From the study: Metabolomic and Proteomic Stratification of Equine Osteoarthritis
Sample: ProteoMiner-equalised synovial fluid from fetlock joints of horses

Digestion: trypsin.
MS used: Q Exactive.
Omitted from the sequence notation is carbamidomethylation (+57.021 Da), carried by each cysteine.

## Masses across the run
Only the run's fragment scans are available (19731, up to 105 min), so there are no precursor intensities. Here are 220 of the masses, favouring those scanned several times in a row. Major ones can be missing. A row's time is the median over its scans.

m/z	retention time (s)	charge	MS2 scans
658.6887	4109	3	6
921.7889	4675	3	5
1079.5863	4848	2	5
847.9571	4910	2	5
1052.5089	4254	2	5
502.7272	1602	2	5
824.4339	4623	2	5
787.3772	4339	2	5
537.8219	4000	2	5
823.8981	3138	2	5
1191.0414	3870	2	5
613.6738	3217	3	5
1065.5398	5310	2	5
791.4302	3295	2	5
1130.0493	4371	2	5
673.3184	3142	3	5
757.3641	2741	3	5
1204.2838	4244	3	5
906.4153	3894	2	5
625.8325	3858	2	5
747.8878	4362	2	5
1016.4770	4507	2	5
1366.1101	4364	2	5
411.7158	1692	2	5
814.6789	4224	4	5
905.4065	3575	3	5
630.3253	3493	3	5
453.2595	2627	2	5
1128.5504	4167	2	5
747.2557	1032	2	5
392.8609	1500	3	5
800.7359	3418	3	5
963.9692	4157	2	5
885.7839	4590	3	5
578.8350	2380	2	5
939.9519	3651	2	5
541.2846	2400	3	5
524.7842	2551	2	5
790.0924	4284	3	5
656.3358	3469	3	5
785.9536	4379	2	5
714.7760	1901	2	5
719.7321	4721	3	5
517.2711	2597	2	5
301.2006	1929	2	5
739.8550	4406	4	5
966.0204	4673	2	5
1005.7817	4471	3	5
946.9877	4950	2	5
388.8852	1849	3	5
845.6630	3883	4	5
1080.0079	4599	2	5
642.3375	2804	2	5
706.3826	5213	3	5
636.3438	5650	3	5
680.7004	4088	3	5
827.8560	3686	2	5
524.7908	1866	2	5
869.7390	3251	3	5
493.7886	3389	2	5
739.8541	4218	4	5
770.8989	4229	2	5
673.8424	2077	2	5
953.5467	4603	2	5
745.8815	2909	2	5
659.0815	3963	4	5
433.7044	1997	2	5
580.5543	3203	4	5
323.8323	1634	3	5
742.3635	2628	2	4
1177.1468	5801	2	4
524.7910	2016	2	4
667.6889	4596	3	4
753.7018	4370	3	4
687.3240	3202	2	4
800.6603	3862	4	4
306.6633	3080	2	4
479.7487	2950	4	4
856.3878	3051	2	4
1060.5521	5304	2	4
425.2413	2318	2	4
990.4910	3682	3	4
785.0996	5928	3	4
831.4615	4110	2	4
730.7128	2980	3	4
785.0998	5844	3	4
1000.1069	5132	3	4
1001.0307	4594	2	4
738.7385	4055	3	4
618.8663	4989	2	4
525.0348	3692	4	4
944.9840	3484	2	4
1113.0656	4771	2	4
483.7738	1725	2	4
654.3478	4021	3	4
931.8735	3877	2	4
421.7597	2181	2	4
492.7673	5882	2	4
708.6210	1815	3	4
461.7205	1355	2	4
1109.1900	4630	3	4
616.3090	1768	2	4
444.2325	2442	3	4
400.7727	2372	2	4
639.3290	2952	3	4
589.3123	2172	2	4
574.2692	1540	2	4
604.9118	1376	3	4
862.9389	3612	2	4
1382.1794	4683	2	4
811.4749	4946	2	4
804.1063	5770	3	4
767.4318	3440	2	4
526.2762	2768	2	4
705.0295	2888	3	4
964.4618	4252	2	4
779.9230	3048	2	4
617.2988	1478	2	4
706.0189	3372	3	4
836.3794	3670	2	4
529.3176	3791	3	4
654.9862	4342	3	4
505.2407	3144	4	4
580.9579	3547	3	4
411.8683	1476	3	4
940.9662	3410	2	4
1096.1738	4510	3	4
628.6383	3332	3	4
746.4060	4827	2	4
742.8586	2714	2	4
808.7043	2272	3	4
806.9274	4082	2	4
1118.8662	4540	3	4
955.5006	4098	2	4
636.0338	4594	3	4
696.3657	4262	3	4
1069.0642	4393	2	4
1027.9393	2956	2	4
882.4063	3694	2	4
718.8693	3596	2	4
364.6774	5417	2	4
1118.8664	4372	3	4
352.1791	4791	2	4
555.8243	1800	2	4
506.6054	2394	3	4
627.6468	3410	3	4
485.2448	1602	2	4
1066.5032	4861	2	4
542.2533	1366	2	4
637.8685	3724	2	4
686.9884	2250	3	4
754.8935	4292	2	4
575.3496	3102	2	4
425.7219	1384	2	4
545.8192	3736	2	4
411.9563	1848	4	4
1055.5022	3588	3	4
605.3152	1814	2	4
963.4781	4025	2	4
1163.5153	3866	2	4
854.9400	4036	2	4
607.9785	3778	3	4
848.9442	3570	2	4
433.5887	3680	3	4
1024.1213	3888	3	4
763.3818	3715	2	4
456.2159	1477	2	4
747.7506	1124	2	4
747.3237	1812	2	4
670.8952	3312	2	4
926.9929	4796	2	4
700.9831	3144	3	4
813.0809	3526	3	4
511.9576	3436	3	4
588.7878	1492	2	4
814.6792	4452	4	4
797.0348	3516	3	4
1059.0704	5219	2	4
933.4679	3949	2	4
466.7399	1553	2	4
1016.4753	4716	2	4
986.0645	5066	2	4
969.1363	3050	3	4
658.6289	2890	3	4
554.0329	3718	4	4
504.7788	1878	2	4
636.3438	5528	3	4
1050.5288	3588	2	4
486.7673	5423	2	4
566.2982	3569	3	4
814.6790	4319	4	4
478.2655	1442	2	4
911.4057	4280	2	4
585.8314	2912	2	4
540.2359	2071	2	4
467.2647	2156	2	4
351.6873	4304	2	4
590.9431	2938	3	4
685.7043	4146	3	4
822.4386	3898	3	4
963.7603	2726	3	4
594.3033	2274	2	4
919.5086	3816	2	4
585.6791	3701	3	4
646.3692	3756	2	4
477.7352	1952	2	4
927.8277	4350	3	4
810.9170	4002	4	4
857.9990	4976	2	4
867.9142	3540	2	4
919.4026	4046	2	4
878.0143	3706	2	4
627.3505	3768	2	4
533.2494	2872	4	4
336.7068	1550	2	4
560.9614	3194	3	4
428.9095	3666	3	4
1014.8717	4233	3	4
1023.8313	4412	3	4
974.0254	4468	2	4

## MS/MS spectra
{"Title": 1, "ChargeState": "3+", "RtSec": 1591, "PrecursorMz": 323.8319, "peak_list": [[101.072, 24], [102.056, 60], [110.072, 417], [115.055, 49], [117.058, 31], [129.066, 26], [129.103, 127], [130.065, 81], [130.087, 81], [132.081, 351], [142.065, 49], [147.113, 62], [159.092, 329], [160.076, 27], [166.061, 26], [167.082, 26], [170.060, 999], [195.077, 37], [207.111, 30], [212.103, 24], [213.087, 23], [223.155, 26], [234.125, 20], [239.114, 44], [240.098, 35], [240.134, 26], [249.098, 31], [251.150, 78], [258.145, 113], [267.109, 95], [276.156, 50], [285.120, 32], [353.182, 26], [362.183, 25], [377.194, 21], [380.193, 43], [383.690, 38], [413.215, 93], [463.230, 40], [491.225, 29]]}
Fragment assignments: 147.11 (y1 +K), 276.16 (y2 +E), 413.22 (y3 +H), 207.11 (y3^2+), 129.10 (y1-H2O), 130.09 (y1-NH3), 258.15 (y2-H2O), 383.69 (y6-NH3^2+), 362.18 (ELH-H2O internal), 380.19 (ELH internal), 101.07 (imm. Q), 102.06 (imm. E), 110.07 (imm. H), 159.09 (imm. W)
Possible sequences: {"WQELHEK": "90%"}
Source protein: Apolipoprotein A-I (APOA1, A0A9L0RR06)

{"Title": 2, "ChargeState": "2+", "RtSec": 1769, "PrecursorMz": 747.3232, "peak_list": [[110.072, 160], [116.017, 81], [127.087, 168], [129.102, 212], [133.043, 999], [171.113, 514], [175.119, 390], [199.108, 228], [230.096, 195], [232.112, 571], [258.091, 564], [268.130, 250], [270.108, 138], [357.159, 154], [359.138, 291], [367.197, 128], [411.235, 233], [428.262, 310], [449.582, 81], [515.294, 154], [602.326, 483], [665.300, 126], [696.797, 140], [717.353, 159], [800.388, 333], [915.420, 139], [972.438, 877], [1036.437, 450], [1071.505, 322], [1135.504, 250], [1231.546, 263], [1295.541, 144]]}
Fragment assignments: 175.12 (y1 +R), 428.26 (y4 +PGV), 515.29 (y5 +S), 602.33 (y6 +S), 717.35 (y7 +D), 1036.44 (y10 +GDM[Oxidation]), 1135.50 (y11 +V), 1295.54 (y12 +C), 696.80 (y13^2+ +P), 199.11 (b2 +TP), 359.14 (b3 +C), 411.24 (y4-NH3), 800.39 (y8-CH4SO), 915.42 (y9-CH4SO), 972.44 (y10-CH4SO), 1071.51 (y11-CH4SO), 171.11 (a2), 357.16 (PCV internal), 133.04 (imm. C(cam))
Possible sequences: {"TPCVGDM[Oxidation]DSSPGVR": "99%"}
Source protein: Aggrecan core protein (ACAN, F7C3C6)

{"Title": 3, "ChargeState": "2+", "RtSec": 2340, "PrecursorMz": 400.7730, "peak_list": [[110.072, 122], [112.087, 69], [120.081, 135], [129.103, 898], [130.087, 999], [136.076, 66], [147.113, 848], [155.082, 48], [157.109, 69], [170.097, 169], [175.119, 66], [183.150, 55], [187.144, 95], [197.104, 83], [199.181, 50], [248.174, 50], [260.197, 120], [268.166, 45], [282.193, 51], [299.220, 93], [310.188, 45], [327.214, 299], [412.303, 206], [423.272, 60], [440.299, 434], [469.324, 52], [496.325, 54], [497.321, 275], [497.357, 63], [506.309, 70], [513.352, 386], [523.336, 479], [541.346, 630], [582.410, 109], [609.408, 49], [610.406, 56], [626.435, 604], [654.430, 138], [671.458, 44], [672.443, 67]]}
Fragment assignments: 147.11 (y1 +K), 260.20 (y2 +L), 327.21 (b3 +RGI), 440.30 (b4 +L), 541.35 (b5 +T), 654.43 (b6 +L), 129.10 (y1-H2O), 130.09 (y1-NH3), 197.10 (b2-NH3), 310.19 (b3-NH3), 423.27 (b4-NH3), 523.34 (b5-H2O), 299.22 (a3), 412.30 (a4), 513.35 (a5), 626.44 (a6), 112.09 (imm. R-NH3)
Possible sequences: {"RGILTLK": "95%"}
Source protein: Actin, cytoplasmic 1 (ACTB, P60708)

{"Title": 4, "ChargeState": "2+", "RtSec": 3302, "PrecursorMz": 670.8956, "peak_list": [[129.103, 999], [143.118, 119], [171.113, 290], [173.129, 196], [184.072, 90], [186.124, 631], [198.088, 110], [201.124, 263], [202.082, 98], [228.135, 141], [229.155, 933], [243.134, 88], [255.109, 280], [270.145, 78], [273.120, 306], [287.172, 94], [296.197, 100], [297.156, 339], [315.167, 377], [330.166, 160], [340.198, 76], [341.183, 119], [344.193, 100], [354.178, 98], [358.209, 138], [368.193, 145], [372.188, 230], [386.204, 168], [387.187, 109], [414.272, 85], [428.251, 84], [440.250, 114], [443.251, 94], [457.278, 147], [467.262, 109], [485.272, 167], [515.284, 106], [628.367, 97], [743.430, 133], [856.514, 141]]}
Fragment assignments: 229.16 (y2 +PL), 414.27 (y4 +GK), 743.43 (y7 +SLE), 856.51 (y8 +I), 171.11 (b2 +LG), 228.14 (b3 +G), 315.17 (b4 +S), 386.20 (b5 +A), 485.27 (b6 +V), 297.16 (b4-H2O), 368.19 (b5-H2O), 467.26 (b6-H2O), 143.12 (a2), 287.17 (a4), 358.21 (a5), 457.28 (a6), 184.07 (GGS-H2O internal), 202.08 (GGS internal), 273.12 (GGSA internal), 330.17 (SLE internal), 387.19 (SLEG internal), 428.25 (LEGK internal), 443.25 (ISLE internal)
Possible sequences: {"LGGSAVISLEGKPL": "99%"}
Source protein: Cofilin 1 (CFL1, F7DXG8)

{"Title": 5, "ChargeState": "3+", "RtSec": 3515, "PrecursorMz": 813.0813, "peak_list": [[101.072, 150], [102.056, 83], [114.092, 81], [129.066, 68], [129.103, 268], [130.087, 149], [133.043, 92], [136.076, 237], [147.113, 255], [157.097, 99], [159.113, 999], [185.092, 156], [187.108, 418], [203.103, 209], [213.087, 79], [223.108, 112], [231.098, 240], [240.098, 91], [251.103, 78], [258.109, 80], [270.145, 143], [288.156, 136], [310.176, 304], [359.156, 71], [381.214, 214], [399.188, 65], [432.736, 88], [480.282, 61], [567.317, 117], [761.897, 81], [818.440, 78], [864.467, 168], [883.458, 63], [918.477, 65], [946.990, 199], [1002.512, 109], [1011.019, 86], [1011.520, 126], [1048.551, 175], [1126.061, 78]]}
Fragment assignments: 147.11 (y1 +K), 310.18 (y2 +Y), 381.21 (y3 +A), 480.28 (y4 +V), 567.32 (y5 +S), 761.90 (y13^2+), 818.44 (y14^2+ +L), 918.48 (y16^2+ +AE), 946.99 (y17^2+ +G), 1011.02 (y18^2+ +Q), 1126.06 (y20^2+ +TE), 187.11 (b2 +SV), 288.16 (b3 +T), 129.10 (y1-H2O), 130.09 (y1-NH3), 1002.51 (y18-NH3^2+), 270.15 (b3-H2O), 399.19 (b4-H2O), 159.11 (a2), 129.07 (GA internal), 203.10 (TE-CO internal), 213.09 (TE-H2O internal), 231.10 (TE internal), 240.10 (EQ-H2O internal), 258.11 (EQ internal), 359.16 (TEQ internal), 101.07 (imm. Q), 102.06 (imm. E), 136.08 (imm. Y), 1011.52 (y18^2+ 13C)
Possible sequences: {"SVTEQGAELSNEERNLLSVAYK": "99%"}
Source protein: Tyrosine 3-monooxygenase/tryptophan 5-monooxygenase activation protein zeta (YWHAZ, A0A9L0SRR1)

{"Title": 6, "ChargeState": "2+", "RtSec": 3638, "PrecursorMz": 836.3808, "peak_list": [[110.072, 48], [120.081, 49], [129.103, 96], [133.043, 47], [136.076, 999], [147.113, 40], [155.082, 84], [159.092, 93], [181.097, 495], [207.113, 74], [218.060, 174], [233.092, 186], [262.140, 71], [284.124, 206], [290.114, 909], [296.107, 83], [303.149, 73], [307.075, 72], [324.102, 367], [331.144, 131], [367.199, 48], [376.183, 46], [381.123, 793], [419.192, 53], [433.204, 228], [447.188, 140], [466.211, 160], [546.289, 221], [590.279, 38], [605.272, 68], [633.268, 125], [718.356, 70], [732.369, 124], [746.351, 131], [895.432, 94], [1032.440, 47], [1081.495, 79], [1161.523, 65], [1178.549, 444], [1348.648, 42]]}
Fragment assignments: 147.11 (y1 +K), 262.14 (y2 +D), 376.18 (y3 +N), 433.20 (y4 +G), 546.29 (y5 +L), 732.37 (y6 +W), 895.43 (y7 +Y), 1081.50 (y9 +GE), 1178.55 (y10 +P), 1348.65 (y12 +GL), 324.10 (b2 +YC), 381.12 (b3 +G), 129.10 (y1-H2O), 1161.52 (y10-NH3), 296.11 (a2), 155.08 (PG internal), 218.06 (CG internal), 284.12 (PGE internal), 331.14 (CGL internal), 447.19 (PGEY internal), 633.27 (PGEYW internal), 746.35 (PGEYWL internal), 133.04 (imm. C(cam)), 136.08 (imm. Y), 159.09 (imm. W)
Possible sequences: {"YCGLPGEYWLGNDK": "99%"}
Source protein: Fibrinogen beta chain (FGB, F6PH38)

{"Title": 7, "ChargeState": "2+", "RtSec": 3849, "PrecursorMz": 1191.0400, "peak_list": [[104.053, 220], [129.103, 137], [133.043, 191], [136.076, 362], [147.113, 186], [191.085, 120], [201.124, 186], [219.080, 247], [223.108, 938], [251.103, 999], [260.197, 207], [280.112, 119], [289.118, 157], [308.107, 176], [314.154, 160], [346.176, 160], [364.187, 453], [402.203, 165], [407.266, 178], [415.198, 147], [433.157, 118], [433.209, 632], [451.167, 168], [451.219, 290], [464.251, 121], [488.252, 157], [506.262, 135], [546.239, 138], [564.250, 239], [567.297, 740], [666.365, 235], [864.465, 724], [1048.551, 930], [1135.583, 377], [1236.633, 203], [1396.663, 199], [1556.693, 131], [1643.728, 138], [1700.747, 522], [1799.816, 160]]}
Fragment assignments: 147.11 (y1 +K), 260.20 (y2 +L), 407.27 (y3 +F), 567.30 (y4 +C), 666.37 (y5 +V), 864.47 (y7 +PT), 1048.55 (y9 +PS), 1135.58 (y10 +S), 1236.63 (y11 +T), 1396.66 (y12 +C), 1556.69 (y13 +C), 1643.73 (y14 +S), 1700.75 (y15 +G), 1799.82 (y16 +V), 251.10 (b2 +SY), 364.19 (b3 +L), 451.22 (b4 +S), 129.10 (y1-H2O), 346.18 (b3-H2O), 433.21 (b4-H2O), 564.25 (b5-H2O), 223.11 (a2), 191.09 (SM-CO internal), 201.12 (LS internal), 219.08 (SM internal), 280.11 (CF-CO internal), 308.11 (CF internal), 104.05 (imm. M), 133.04 (imm. C(cam)), 136.08 (imm. Y)
Possible sequences: {"SYLSMVGSCCTSPSPTVCFLK": "99%"}
Source protein: Vitamin D-binding protein (GC, F6T0P6)

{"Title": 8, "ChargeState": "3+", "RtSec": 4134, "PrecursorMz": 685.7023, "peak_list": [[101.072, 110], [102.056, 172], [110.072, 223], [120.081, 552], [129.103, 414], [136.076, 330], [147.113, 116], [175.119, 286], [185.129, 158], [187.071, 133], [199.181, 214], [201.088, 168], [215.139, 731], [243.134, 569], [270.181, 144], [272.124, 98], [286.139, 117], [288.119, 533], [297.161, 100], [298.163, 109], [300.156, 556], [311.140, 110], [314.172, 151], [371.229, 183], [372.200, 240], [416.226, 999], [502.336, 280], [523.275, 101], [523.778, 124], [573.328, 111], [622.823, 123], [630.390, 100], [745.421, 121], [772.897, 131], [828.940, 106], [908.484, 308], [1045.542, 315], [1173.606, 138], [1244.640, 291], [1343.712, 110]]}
Fragment assignments: 175.12 (y1 +R), 502.34 (y4 +TLI), 745.42 (y6 +QD), 908.48 (y7 +Y), 1045.54 (y8 +H), 523.28 (y8^2+), 1173.61 (y9 +Q), 1244.64 (y10 +A), 622.82 (y10^2+), 1343.71 (y11 +V), 828.94 (y14^2+ +LAE), 243.13 (b2 +LE), 300.16 (b3 +G), 215.14 (a2), 185.13 (LA internal), 187.07 (EG internal), 201.09 (AE internal), 270.18 (GVL internal), 286.14 (EGV internal), 314.17 (LAE internal), 101.07 (imm. Q), 102.06 (imm. E), 110.07 (imm. H), 136.08 (imm. Y), 523.78 (y8^2+ 13C)
Possible sequences: {"LEGVLAEVAQHYQDTLIR": "99%"}
Source protein: Ras GTPase-activating-like protein IQGAP1 (IQGAP1, A0A9L0TPB9)

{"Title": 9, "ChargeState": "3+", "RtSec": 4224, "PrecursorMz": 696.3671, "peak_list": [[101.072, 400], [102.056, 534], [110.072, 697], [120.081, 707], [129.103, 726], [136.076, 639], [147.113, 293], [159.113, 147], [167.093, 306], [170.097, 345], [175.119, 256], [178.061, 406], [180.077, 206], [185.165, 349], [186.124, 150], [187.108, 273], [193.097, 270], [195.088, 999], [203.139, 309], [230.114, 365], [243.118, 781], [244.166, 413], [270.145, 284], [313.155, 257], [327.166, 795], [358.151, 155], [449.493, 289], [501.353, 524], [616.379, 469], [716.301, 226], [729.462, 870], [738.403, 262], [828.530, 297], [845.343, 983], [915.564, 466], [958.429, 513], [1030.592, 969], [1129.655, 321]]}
Fragment assignments: 147.11 (y1 +K), 501.35 (y4 +VVR), 616.38 (y5 +D), 729.46 (y6 +L), 828.53 (y7 +V), 915.56 (y8 +S), 1030.59 (y9 +D), 1129.66 (y10 +V), 195.09 (b2 +GH), 358.15 (b3 +Y), 716.30 (b7), 845.34 (b8 +E), 958.43 (b9 +L), 129.10 (y1-H2O), 167.09 (a2), 159.11 (SV-CO internal), 187.11 (SV internal), 102.06 (imm. E), 110.07 (imm. H), 136.08 (imm. Y)
Possible sequences: {"GHYTEGAELVDSVLDVVRK": "99%"}
Source protein: Tubulin beta chain (TUBB4A, A0A3Q2H3R5)

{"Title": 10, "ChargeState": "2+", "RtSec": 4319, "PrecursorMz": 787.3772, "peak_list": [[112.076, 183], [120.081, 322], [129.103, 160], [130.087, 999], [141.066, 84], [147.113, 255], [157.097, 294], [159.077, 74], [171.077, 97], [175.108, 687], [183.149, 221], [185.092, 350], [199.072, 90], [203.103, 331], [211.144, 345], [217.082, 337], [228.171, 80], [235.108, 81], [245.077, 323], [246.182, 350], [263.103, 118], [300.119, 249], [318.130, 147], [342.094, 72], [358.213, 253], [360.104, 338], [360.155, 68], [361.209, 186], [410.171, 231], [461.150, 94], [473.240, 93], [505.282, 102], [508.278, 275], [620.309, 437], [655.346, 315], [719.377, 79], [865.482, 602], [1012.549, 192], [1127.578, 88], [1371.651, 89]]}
Fragment assignments: 147.11 (y1 +K), 246.18 (y2 +V), 361.21 (y3 +D), 508.28 (y4 +F), 655.35 (y5 +F), 865.48 (y7 +PL), 1012.55 (y8 +F), 1127.58 (y9 +D), 1371.65 (y11 +DE), 203.10 (b2 +TT), 318.13 (b3 +D), 129.10 (y1-H2O), 130.09 (y1-NH3), 228.17 (y2-H2O), 185.09 (b2-H2O), 300.12 (b3-H2O), 175.11 (a2), 183.15 (PL-CO internal), 199.07 (TD-H2O internal), 211.14 (PL internal), 217.08 (TD internal), 235.11 (DF-CO internal), 245.08 (DE internal), 263.10 (DF internal), 342.09 (DED-H2O internal), 358.21 (FPL internal), 360.10 (DED internal), 360.16 (DFP internal), 410.17 (FFD internal), 461.15 (TDED internal), 473.24 (DFPL internal), 505.28 (FPLF internal), 620.31 (PLFFD internal), 719.38 (PLFFDV internal), 120.08 (imm. F)
Possible sequences: {"TTDEDFPLFFDVK": "99%"}
Source protein: Prothrombin (F2, F7BFJ1)

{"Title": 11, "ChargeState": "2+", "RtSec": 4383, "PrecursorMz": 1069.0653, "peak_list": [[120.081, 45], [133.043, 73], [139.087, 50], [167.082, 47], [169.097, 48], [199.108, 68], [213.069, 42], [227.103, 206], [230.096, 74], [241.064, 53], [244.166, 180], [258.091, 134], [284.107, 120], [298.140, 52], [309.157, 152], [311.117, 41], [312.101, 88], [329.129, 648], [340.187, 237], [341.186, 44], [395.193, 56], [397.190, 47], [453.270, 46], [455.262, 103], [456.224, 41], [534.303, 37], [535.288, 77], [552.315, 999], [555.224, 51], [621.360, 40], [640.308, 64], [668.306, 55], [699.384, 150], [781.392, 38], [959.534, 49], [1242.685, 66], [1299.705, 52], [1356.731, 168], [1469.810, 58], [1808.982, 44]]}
Fragment assignments: 244.17 (y2 +PK), 455.26 (y4 +PN), 552.32 (y5 +P), 699.38 (y6 +F), 959.53 (y8 +FI), 1242.69 (y11 +PSV), 1299.71 (y12 +G), 1356.73 (y13 +G), 1469.81 (y14 +L), 1808.98 (y17 +PEL), 258.09 (b2 +CP), 329.13 (b3 +A), 555.22 (b5 +PE), 668.31 (b6 +L), 781.39 (b7 +L), 341.19 (y3-NH3), 535.29 (y5-NH3), 311.12 (b3-H2O), 133.04 (a1), 230.10 (a2), 640.31 (a6), 169.10 (PA internal), 199.11 (PE-CO internal), 227.10 (PE internal), 298.14 (APE internal), 309.16 (PPN internal), 340.19 (PEL internal), 395.19 (PAPE internal), 453.27 (PELL internal), 456.22 (FPPN internal), 621.36 (PAPELL internal), 120.08 (imm. F)
Possible sequences: {"CPAPELLGGPSVFIFPPNPK": "99%"}
Source protein: Immunoglobulin heavy constant mu (IGHM, A0A3Q2I9S7)

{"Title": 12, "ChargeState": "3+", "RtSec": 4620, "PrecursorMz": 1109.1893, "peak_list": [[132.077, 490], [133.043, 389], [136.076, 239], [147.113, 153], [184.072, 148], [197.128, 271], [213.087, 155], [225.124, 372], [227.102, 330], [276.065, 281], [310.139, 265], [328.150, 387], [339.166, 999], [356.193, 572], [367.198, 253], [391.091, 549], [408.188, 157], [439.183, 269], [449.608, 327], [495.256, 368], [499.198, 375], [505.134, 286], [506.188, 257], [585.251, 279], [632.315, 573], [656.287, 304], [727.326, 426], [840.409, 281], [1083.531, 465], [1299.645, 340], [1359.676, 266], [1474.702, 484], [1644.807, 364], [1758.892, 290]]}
Fragment assignments: 147.11 (y1 +K), 367.20 (y3 +GY), 495.26 (y4 +Q), 632.32 (y5 +H), 1083.53 (y9), 1359.68 (y11 +YI), 1474.70 (y12 +D), 1644.81 (y14 +AV), 225.12 (b2 +[Gln->pyro-Glu]-QL), 339.17 (b3 +N), 499.20 (b4 +C), 197.13 (a2), 213.09 (DP internal), 227.10 (PE internal), 276.07 (CD internal), 310.14 (PET-H2O internal), 328.15 (PET internal), 391.09 (CDD internal), 505.13 (NCDD internal), 585.25 (PETEQ internal), 656.29 (PETEQA internal), 133.04 (imm. C(cam)), 136.08 (imm. Y)
Possible sequences: {"[Gln->pyro-Glu]-QLNCDDPETEQAALLAVDYINSHIHQGYK": "90%"}
Source protein: Alpha-2-HS-glycoprotein (AHSG, A0A5F5Q0V8)

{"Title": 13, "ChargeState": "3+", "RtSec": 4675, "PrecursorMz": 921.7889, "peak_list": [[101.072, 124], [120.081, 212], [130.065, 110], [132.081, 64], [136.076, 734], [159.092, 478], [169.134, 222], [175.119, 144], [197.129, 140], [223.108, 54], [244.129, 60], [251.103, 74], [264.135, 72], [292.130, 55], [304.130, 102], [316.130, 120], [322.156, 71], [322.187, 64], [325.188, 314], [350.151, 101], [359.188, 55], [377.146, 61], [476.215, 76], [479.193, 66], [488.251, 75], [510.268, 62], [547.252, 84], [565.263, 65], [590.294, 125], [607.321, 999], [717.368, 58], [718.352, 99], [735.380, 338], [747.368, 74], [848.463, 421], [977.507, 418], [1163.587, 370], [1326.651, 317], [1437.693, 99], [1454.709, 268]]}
Fragment assignments: 175.12 (y1 +R), 322.19 (y2 +F), 510.27 (y4 +ST), 607.32 (y5 +P), 735.38 (y6 +Q), 848.46 (y7 +I), 977.51 (y8 +E), 1163.59 (y9 +W), 1326.65 (y10 +Y), 1454.71 (y11 +Q), 565.26 (b6), 1437.69 (b14), 590.29 (y5-NH3), 717.37 (y6-H2O), 718.35 (y6-NH3), 359.19 (y6-H2O^2+), 304.13 (b3-H2O), 547.25 (b6-H2O), 747.37 (b8-H2O), 169.13 (PV-CO internal), 197.13 (PV internal), 223.11 (SY-CO internal), 244.13 (SGV internal), 251.10 (SY internal), 264.14 (QY-CO internal), 292.13 (QY internal), 316.13 (WE internal), 322.16 (YW-CO internal), 325.19 (PVQ internal), 350.15 (YW internal), 479.19 (YWE internal), 488.25 (PVQY internal), 101.07 (imm. Q), 120.08 (imm. F), 136.08 (imm. Y), 159.09 (imm. W)
Possible sequences: {"ASYSGVSLFSNPVQYWEIQPSTFR": "90%"}
Source protein: Decorin (DCN, O46542)

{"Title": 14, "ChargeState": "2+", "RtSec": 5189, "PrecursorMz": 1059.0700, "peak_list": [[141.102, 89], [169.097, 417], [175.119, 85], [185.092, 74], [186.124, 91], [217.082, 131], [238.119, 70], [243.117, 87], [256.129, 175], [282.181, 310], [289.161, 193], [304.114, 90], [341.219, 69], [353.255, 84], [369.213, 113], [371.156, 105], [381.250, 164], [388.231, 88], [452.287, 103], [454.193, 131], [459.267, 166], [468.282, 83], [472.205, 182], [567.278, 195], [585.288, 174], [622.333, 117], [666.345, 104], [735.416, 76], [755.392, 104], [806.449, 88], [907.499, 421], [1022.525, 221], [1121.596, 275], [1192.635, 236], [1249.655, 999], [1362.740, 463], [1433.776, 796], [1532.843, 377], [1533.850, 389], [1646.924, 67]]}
Fragment assignments: 175.12 (y1 +R), 289.16 (y3 +GG), 388.23 (y4 +V), 459.27 (y5 +A), 622.33 (y6 +Y), 735.42 (y7 +L), 806.45 (y8 +A), 907.50 (y9 +T), 1022.53 (y10 +D), 1121.60 (y11 +V), 1192.64 (y12 +A), 1249.66 (y13 +G), 1362.74 (y14 +L), 1433.78 (y15 +A), 1532.84 (y16 +V), 217.08 (b2 +TD), 304.11 (b3 +S), 472.21 (b5 +PA), 585.29 (b6 +L), 755.39 (b8 +VA), 454.19 (b5-H2O), 567.28 (b6-H2O), 666.35 (b7-H2O), 141.10 (PA-CO internal), 169.10 (PA internal), 185.09 (SP internal), 238.12 (SPA-H2O internal), 256.13 (SPA internal), 282.18 (PAL internal), 341.22 (VALG internal), 369.21 (SPAL internal), 371.16 (DSPA internal), 381.25 (PALV internal), 452.29 (PALVA internal), 1533.85 (y16 13C)
Possible sequences: {"TDSPALVALGAVDTALYAVGGR": "99%"}
Source protein: C4a anaphylatoxin (LOC100059239, A0A9L0R7H5)

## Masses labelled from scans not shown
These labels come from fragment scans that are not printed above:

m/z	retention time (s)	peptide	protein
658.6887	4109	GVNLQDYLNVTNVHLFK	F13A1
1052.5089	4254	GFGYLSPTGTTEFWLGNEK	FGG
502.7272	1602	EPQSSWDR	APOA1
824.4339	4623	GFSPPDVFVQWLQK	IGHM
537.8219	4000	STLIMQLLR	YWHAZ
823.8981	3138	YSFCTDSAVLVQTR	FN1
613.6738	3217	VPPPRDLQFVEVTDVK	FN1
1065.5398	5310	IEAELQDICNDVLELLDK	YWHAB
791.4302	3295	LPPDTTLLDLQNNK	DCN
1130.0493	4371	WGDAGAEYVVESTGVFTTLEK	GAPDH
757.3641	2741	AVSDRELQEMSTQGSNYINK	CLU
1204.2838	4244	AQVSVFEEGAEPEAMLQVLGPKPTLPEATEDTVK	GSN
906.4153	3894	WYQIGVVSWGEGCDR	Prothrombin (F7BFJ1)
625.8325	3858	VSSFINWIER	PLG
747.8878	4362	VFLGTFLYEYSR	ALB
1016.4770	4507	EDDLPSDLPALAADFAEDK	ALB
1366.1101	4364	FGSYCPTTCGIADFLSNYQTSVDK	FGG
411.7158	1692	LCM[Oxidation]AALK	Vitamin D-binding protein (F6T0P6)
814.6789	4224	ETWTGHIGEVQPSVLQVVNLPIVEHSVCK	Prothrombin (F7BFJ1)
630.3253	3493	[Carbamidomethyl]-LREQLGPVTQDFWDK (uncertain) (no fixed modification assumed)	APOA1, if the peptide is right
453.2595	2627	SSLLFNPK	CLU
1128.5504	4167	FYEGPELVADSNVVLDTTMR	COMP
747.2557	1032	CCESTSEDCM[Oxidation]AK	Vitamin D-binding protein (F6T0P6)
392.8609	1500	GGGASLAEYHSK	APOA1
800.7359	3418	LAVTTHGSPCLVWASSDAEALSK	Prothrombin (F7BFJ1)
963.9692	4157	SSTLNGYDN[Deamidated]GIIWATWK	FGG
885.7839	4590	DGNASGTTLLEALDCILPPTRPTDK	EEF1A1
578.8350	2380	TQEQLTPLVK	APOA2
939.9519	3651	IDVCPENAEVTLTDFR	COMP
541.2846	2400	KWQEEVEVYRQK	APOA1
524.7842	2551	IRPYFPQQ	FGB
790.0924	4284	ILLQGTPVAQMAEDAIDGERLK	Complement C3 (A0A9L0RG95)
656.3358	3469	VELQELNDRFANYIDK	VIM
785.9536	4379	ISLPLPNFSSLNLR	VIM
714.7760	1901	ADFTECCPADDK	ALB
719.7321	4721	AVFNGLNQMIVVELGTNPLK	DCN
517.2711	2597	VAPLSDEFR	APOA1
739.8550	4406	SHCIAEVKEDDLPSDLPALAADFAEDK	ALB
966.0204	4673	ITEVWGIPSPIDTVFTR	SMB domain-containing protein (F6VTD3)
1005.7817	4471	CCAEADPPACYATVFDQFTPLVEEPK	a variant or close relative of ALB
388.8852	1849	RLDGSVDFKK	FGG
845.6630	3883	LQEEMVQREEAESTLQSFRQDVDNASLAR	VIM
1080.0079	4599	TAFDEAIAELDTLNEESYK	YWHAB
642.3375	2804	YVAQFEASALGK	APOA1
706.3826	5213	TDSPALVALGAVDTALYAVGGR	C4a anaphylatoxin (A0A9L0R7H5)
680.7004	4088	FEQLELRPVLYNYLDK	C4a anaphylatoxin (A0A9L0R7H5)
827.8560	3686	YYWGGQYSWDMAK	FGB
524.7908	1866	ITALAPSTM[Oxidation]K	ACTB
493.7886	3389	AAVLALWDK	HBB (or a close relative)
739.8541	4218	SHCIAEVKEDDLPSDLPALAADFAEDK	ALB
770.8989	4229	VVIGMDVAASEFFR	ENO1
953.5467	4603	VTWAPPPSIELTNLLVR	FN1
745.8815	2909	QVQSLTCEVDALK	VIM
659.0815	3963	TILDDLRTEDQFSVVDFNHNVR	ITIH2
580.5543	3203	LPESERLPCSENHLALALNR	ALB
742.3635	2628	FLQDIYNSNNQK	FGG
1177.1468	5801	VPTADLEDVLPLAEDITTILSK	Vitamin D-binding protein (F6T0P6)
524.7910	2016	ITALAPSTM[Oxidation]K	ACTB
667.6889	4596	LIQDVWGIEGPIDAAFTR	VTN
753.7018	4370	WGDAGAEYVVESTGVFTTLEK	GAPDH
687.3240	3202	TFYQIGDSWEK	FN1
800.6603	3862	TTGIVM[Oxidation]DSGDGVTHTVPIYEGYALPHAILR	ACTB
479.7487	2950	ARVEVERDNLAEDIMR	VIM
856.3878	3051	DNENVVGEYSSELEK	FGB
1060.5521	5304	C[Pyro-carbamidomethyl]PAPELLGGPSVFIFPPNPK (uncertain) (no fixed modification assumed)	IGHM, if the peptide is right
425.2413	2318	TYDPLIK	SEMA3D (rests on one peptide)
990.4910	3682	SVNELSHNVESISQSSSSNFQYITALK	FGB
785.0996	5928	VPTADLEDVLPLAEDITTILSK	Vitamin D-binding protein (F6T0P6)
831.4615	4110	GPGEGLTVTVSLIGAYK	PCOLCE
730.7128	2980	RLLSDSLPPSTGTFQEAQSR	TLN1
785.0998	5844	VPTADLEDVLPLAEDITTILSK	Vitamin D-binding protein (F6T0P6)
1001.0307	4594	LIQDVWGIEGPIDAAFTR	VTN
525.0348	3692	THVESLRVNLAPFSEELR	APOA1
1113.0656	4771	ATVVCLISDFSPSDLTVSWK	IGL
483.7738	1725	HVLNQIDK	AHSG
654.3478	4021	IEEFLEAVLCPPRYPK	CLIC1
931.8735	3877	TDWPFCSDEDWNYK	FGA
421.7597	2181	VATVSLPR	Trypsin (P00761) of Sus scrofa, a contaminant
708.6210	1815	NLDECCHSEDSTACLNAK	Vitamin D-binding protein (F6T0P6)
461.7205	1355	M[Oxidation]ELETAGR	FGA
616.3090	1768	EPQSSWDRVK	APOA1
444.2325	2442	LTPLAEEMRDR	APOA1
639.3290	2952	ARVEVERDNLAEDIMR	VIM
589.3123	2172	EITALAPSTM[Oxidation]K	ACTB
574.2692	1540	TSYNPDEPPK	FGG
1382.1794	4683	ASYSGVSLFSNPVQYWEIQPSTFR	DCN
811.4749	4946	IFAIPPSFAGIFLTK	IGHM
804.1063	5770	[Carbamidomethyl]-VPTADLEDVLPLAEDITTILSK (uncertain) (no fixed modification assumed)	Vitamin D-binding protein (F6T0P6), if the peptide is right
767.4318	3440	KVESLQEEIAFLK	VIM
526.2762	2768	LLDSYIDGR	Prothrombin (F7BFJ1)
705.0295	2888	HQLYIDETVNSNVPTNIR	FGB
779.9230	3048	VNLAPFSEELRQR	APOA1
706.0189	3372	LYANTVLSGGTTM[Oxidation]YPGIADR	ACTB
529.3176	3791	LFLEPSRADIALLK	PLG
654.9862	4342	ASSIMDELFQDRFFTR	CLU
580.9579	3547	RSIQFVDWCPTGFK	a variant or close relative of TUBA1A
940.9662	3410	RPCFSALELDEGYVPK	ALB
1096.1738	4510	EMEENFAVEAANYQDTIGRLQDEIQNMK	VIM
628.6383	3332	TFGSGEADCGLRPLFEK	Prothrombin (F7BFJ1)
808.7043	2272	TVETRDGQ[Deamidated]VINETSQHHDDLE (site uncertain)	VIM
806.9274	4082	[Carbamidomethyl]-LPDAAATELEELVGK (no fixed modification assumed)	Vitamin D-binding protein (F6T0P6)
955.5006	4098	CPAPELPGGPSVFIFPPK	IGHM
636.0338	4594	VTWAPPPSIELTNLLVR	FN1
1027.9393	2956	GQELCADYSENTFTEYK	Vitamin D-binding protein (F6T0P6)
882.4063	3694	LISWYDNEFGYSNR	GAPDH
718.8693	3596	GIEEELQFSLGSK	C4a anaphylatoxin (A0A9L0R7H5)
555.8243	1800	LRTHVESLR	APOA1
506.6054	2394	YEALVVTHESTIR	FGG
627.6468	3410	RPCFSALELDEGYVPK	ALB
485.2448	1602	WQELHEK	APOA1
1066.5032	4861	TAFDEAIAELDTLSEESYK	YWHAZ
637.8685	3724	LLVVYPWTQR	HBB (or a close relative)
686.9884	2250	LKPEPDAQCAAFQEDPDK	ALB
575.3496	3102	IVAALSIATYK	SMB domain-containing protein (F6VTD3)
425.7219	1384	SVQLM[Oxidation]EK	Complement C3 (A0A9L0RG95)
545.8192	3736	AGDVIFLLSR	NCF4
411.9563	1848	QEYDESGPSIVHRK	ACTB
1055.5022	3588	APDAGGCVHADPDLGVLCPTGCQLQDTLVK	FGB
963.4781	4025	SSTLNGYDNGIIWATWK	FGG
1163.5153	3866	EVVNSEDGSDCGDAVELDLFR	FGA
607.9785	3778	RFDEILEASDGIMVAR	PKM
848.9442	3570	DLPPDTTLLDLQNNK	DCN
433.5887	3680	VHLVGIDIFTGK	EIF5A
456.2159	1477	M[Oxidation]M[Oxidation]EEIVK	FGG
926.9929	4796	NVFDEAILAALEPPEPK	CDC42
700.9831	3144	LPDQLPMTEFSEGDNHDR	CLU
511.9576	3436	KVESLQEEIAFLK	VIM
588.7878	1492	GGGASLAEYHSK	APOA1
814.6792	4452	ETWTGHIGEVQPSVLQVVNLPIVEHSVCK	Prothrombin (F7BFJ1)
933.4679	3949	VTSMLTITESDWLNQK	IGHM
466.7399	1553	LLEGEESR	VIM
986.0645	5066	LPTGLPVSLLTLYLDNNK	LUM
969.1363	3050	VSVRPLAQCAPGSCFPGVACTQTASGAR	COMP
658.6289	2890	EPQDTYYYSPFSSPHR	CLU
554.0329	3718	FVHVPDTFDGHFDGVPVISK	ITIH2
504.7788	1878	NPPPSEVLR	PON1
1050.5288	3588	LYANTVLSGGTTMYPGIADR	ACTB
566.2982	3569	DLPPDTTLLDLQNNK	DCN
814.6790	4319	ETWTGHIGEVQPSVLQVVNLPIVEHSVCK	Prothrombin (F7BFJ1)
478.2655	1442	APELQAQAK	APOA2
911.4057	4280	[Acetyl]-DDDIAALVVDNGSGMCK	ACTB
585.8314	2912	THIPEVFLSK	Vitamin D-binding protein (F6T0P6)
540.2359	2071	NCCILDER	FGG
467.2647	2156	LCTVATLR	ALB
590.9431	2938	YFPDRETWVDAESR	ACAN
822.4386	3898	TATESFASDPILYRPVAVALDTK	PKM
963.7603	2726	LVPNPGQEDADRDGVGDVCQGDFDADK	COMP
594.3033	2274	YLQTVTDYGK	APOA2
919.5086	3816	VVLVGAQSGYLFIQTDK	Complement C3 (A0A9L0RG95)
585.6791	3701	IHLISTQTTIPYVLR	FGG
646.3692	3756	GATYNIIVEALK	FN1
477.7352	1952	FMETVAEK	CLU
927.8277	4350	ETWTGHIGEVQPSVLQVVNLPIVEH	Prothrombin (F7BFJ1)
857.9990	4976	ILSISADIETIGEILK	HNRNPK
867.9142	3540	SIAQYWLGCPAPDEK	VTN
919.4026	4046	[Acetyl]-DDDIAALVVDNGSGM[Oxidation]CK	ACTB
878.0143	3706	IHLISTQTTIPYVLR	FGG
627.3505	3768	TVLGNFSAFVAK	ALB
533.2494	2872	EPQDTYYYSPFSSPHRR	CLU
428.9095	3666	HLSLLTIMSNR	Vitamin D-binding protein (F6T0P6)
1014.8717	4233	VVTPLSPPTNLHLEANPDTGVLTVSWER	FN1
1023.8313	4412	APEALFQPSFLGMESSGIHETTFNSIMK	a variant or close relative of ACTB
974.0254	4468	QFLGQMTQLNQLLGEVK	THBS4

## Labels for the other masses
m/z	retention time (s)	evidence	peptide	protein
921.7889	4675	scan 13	ASYSGVSLFSNPVQYWEIQPSTFR	DCN
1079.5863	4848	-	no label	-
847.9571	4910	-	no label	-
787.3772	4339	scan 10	TTDEDFPLFFDVK	Prothrombin (F7BFJ1)
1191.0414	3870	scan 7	SYLSMVGSCCTSPSPTVCFLK	Vitamin D-binding protein (F6T0P6)
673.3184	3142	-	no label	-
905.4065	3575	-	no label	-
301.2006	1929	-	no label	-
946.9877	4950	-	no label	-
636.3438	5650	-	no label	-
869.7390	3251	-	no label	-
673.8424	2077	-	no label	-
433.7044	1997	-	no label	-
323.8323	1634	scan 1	WQELHEK	APOA1
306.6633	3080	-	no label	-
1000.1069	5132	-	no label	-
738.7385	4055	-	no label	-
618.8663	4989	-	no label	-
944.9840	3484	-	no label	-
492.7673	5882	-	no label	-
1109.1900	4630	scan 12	[Gln->pyro-Glu]-QLNCDDPETEQAALLAVDYINSHIHQGYK	AHSG
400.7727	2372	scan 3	RGILTLK	ACTB
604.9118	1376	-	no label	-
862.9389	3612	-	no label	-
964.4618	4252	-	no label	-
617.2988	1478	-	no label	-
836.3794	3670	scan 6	YCGLPGEYWLGNDK	FGB
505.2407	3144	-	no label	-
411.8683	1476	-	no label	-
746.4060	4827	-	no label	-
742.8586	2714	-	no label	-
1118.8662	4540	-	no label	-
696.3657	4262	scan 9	GHYTEGAELVDSVLDVVRK	TUBB4A
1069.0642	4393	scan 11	CPAPELLGGPSVFIFPPNPK	IGHM
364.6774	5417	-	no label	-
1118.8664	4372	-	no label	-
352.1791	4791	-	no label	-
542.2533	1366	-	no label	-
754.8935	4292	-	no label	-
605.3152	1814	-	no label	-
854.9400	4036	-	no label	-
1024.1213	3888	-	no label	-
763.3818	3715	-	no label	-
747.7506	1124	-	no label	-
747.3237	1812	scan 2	TPCVGDM[Oxidation]DSSPGVR	ACAN
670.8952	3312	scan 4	LGGSAVISLEGKPL	CFL1
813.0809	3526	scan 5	SVTEQGAELSNEERNLLSVAYK	YWHAZ
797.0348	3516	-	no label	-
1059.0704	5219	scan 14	TDSPALVALGAVDTALYAVGGR	C4a anaphylatoxin (A0A9L0R7H5)
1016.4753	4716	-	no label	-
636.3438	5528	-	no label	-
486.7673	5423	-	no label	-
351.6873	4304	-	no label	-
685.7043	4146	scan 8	LEGVLAEVAQHYQDTLIR	IQGAP1
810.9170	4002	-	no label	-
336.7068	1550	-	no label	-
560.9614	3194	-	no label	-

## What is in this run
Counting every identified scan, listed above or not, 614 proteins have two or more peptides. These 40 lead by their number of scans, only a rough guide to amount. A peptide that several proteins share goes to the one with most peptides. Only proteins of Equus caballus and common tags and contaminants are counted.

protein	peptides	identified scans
Apolipoprotein A-I (APOA1, A0A9L0RR06)	53	606
Actin, cytoplasmic 1 (ACTB, P60708)	45	361
Albumin (ALB, P35747)	61	290
Vimentin (VIM, A0A3Q2HXD5)	61	238
Vitamin D-binding protein (GC, F6T0P6)	46	237
Fibronectin (FN1, Q28377)	87	200
Complement C3 (C3, A0A9L0RG95)	100	183
Cartilage oligomeric matrix protein (COMP, F6U3D3)	49	171
Fibrinogen beta chain (FGB, F6PH38)	44	144
Fibrinogen gamma chain (FGG, F6W2Y1)	34	140
Clusterin (CLU, Q29482)	31	138
C4a anaphylatoxin (LOC100059239, A0A9L0R7H5)	75	136
Talin 1 (TLN1, A0A9L0T6A2)	91	132
Prothrombin (F2, F7BFJ1)	40	126
Plasminogen (PLG, A0A9L0SQ87)	53	107
Fibrinogen alpha chain (FGA, A0A3Q2HTG2)	35	104
Thrombospondin-4 (THBS4, F7E0P3)	41	93
Decorin (DCN, O46542)	19	88
Filamin A (FLNA, F7BH02)	75	84
Complement factor H (CFH, F7E3H8)	44	83
Apolipoprotein A-IV (APOA4, A0A5F5PEE6)	37	76
Gelsolin (GSN, Q28372)	32	75
Aggrecan core protein (ACAN, F7C3C6)	36	74
Plectin (PLEC, A0A9L0RSR0)	66	68
AHNAK nucleoprotein (AHNAK, A0A3Q2HJF2)	65	68
Pyruvate kinase (PKM, A0A3Q2I196)	28	68
Ras GTPase-activating-like protein IQGAP1 (IQGAP1, A0A9L0TPB9)	50	65
Hemoglobin subunit beta (HBB, P02062)	14	60
Inter-alpha-trypsin inhibitor heavy chain 2 (ITIH2, F7DAF6)	26	58
Tubulin beta chain (TUBB4A, A0A3Q2H3R5)	29	57
Clathrin heavy chain (CLTC, A0A3Q2GYQ4)	45	54
Complement C5 (C5, A0A9L0RMF3)	44	53
SMB domain-containing protein (F6VTD3)	16	53
Complement component 4 binding protein alpha (C4BPA, A0A3Q2HVB6)	30	52
Alpha-2-HS-glycoprotein (AHSG, A0A5F5Q0V8)	11	52
Apolipoprotein B (APOB, A0A3Q2HRX3)	49	50
Cytosolic non-specific dipeptidase (CNDP2, F7B5P1)	27	50
F-actin cross-linking protein (ACTN4, A0A3Q2I5S8)	37	49
Coagulation factor XIII A chain (F13A1, F6UZI2)	27	48
Glyceraldehyde-3-phosphate dehydrogenase (GAPDH, A0A9L0SCR2)	17	46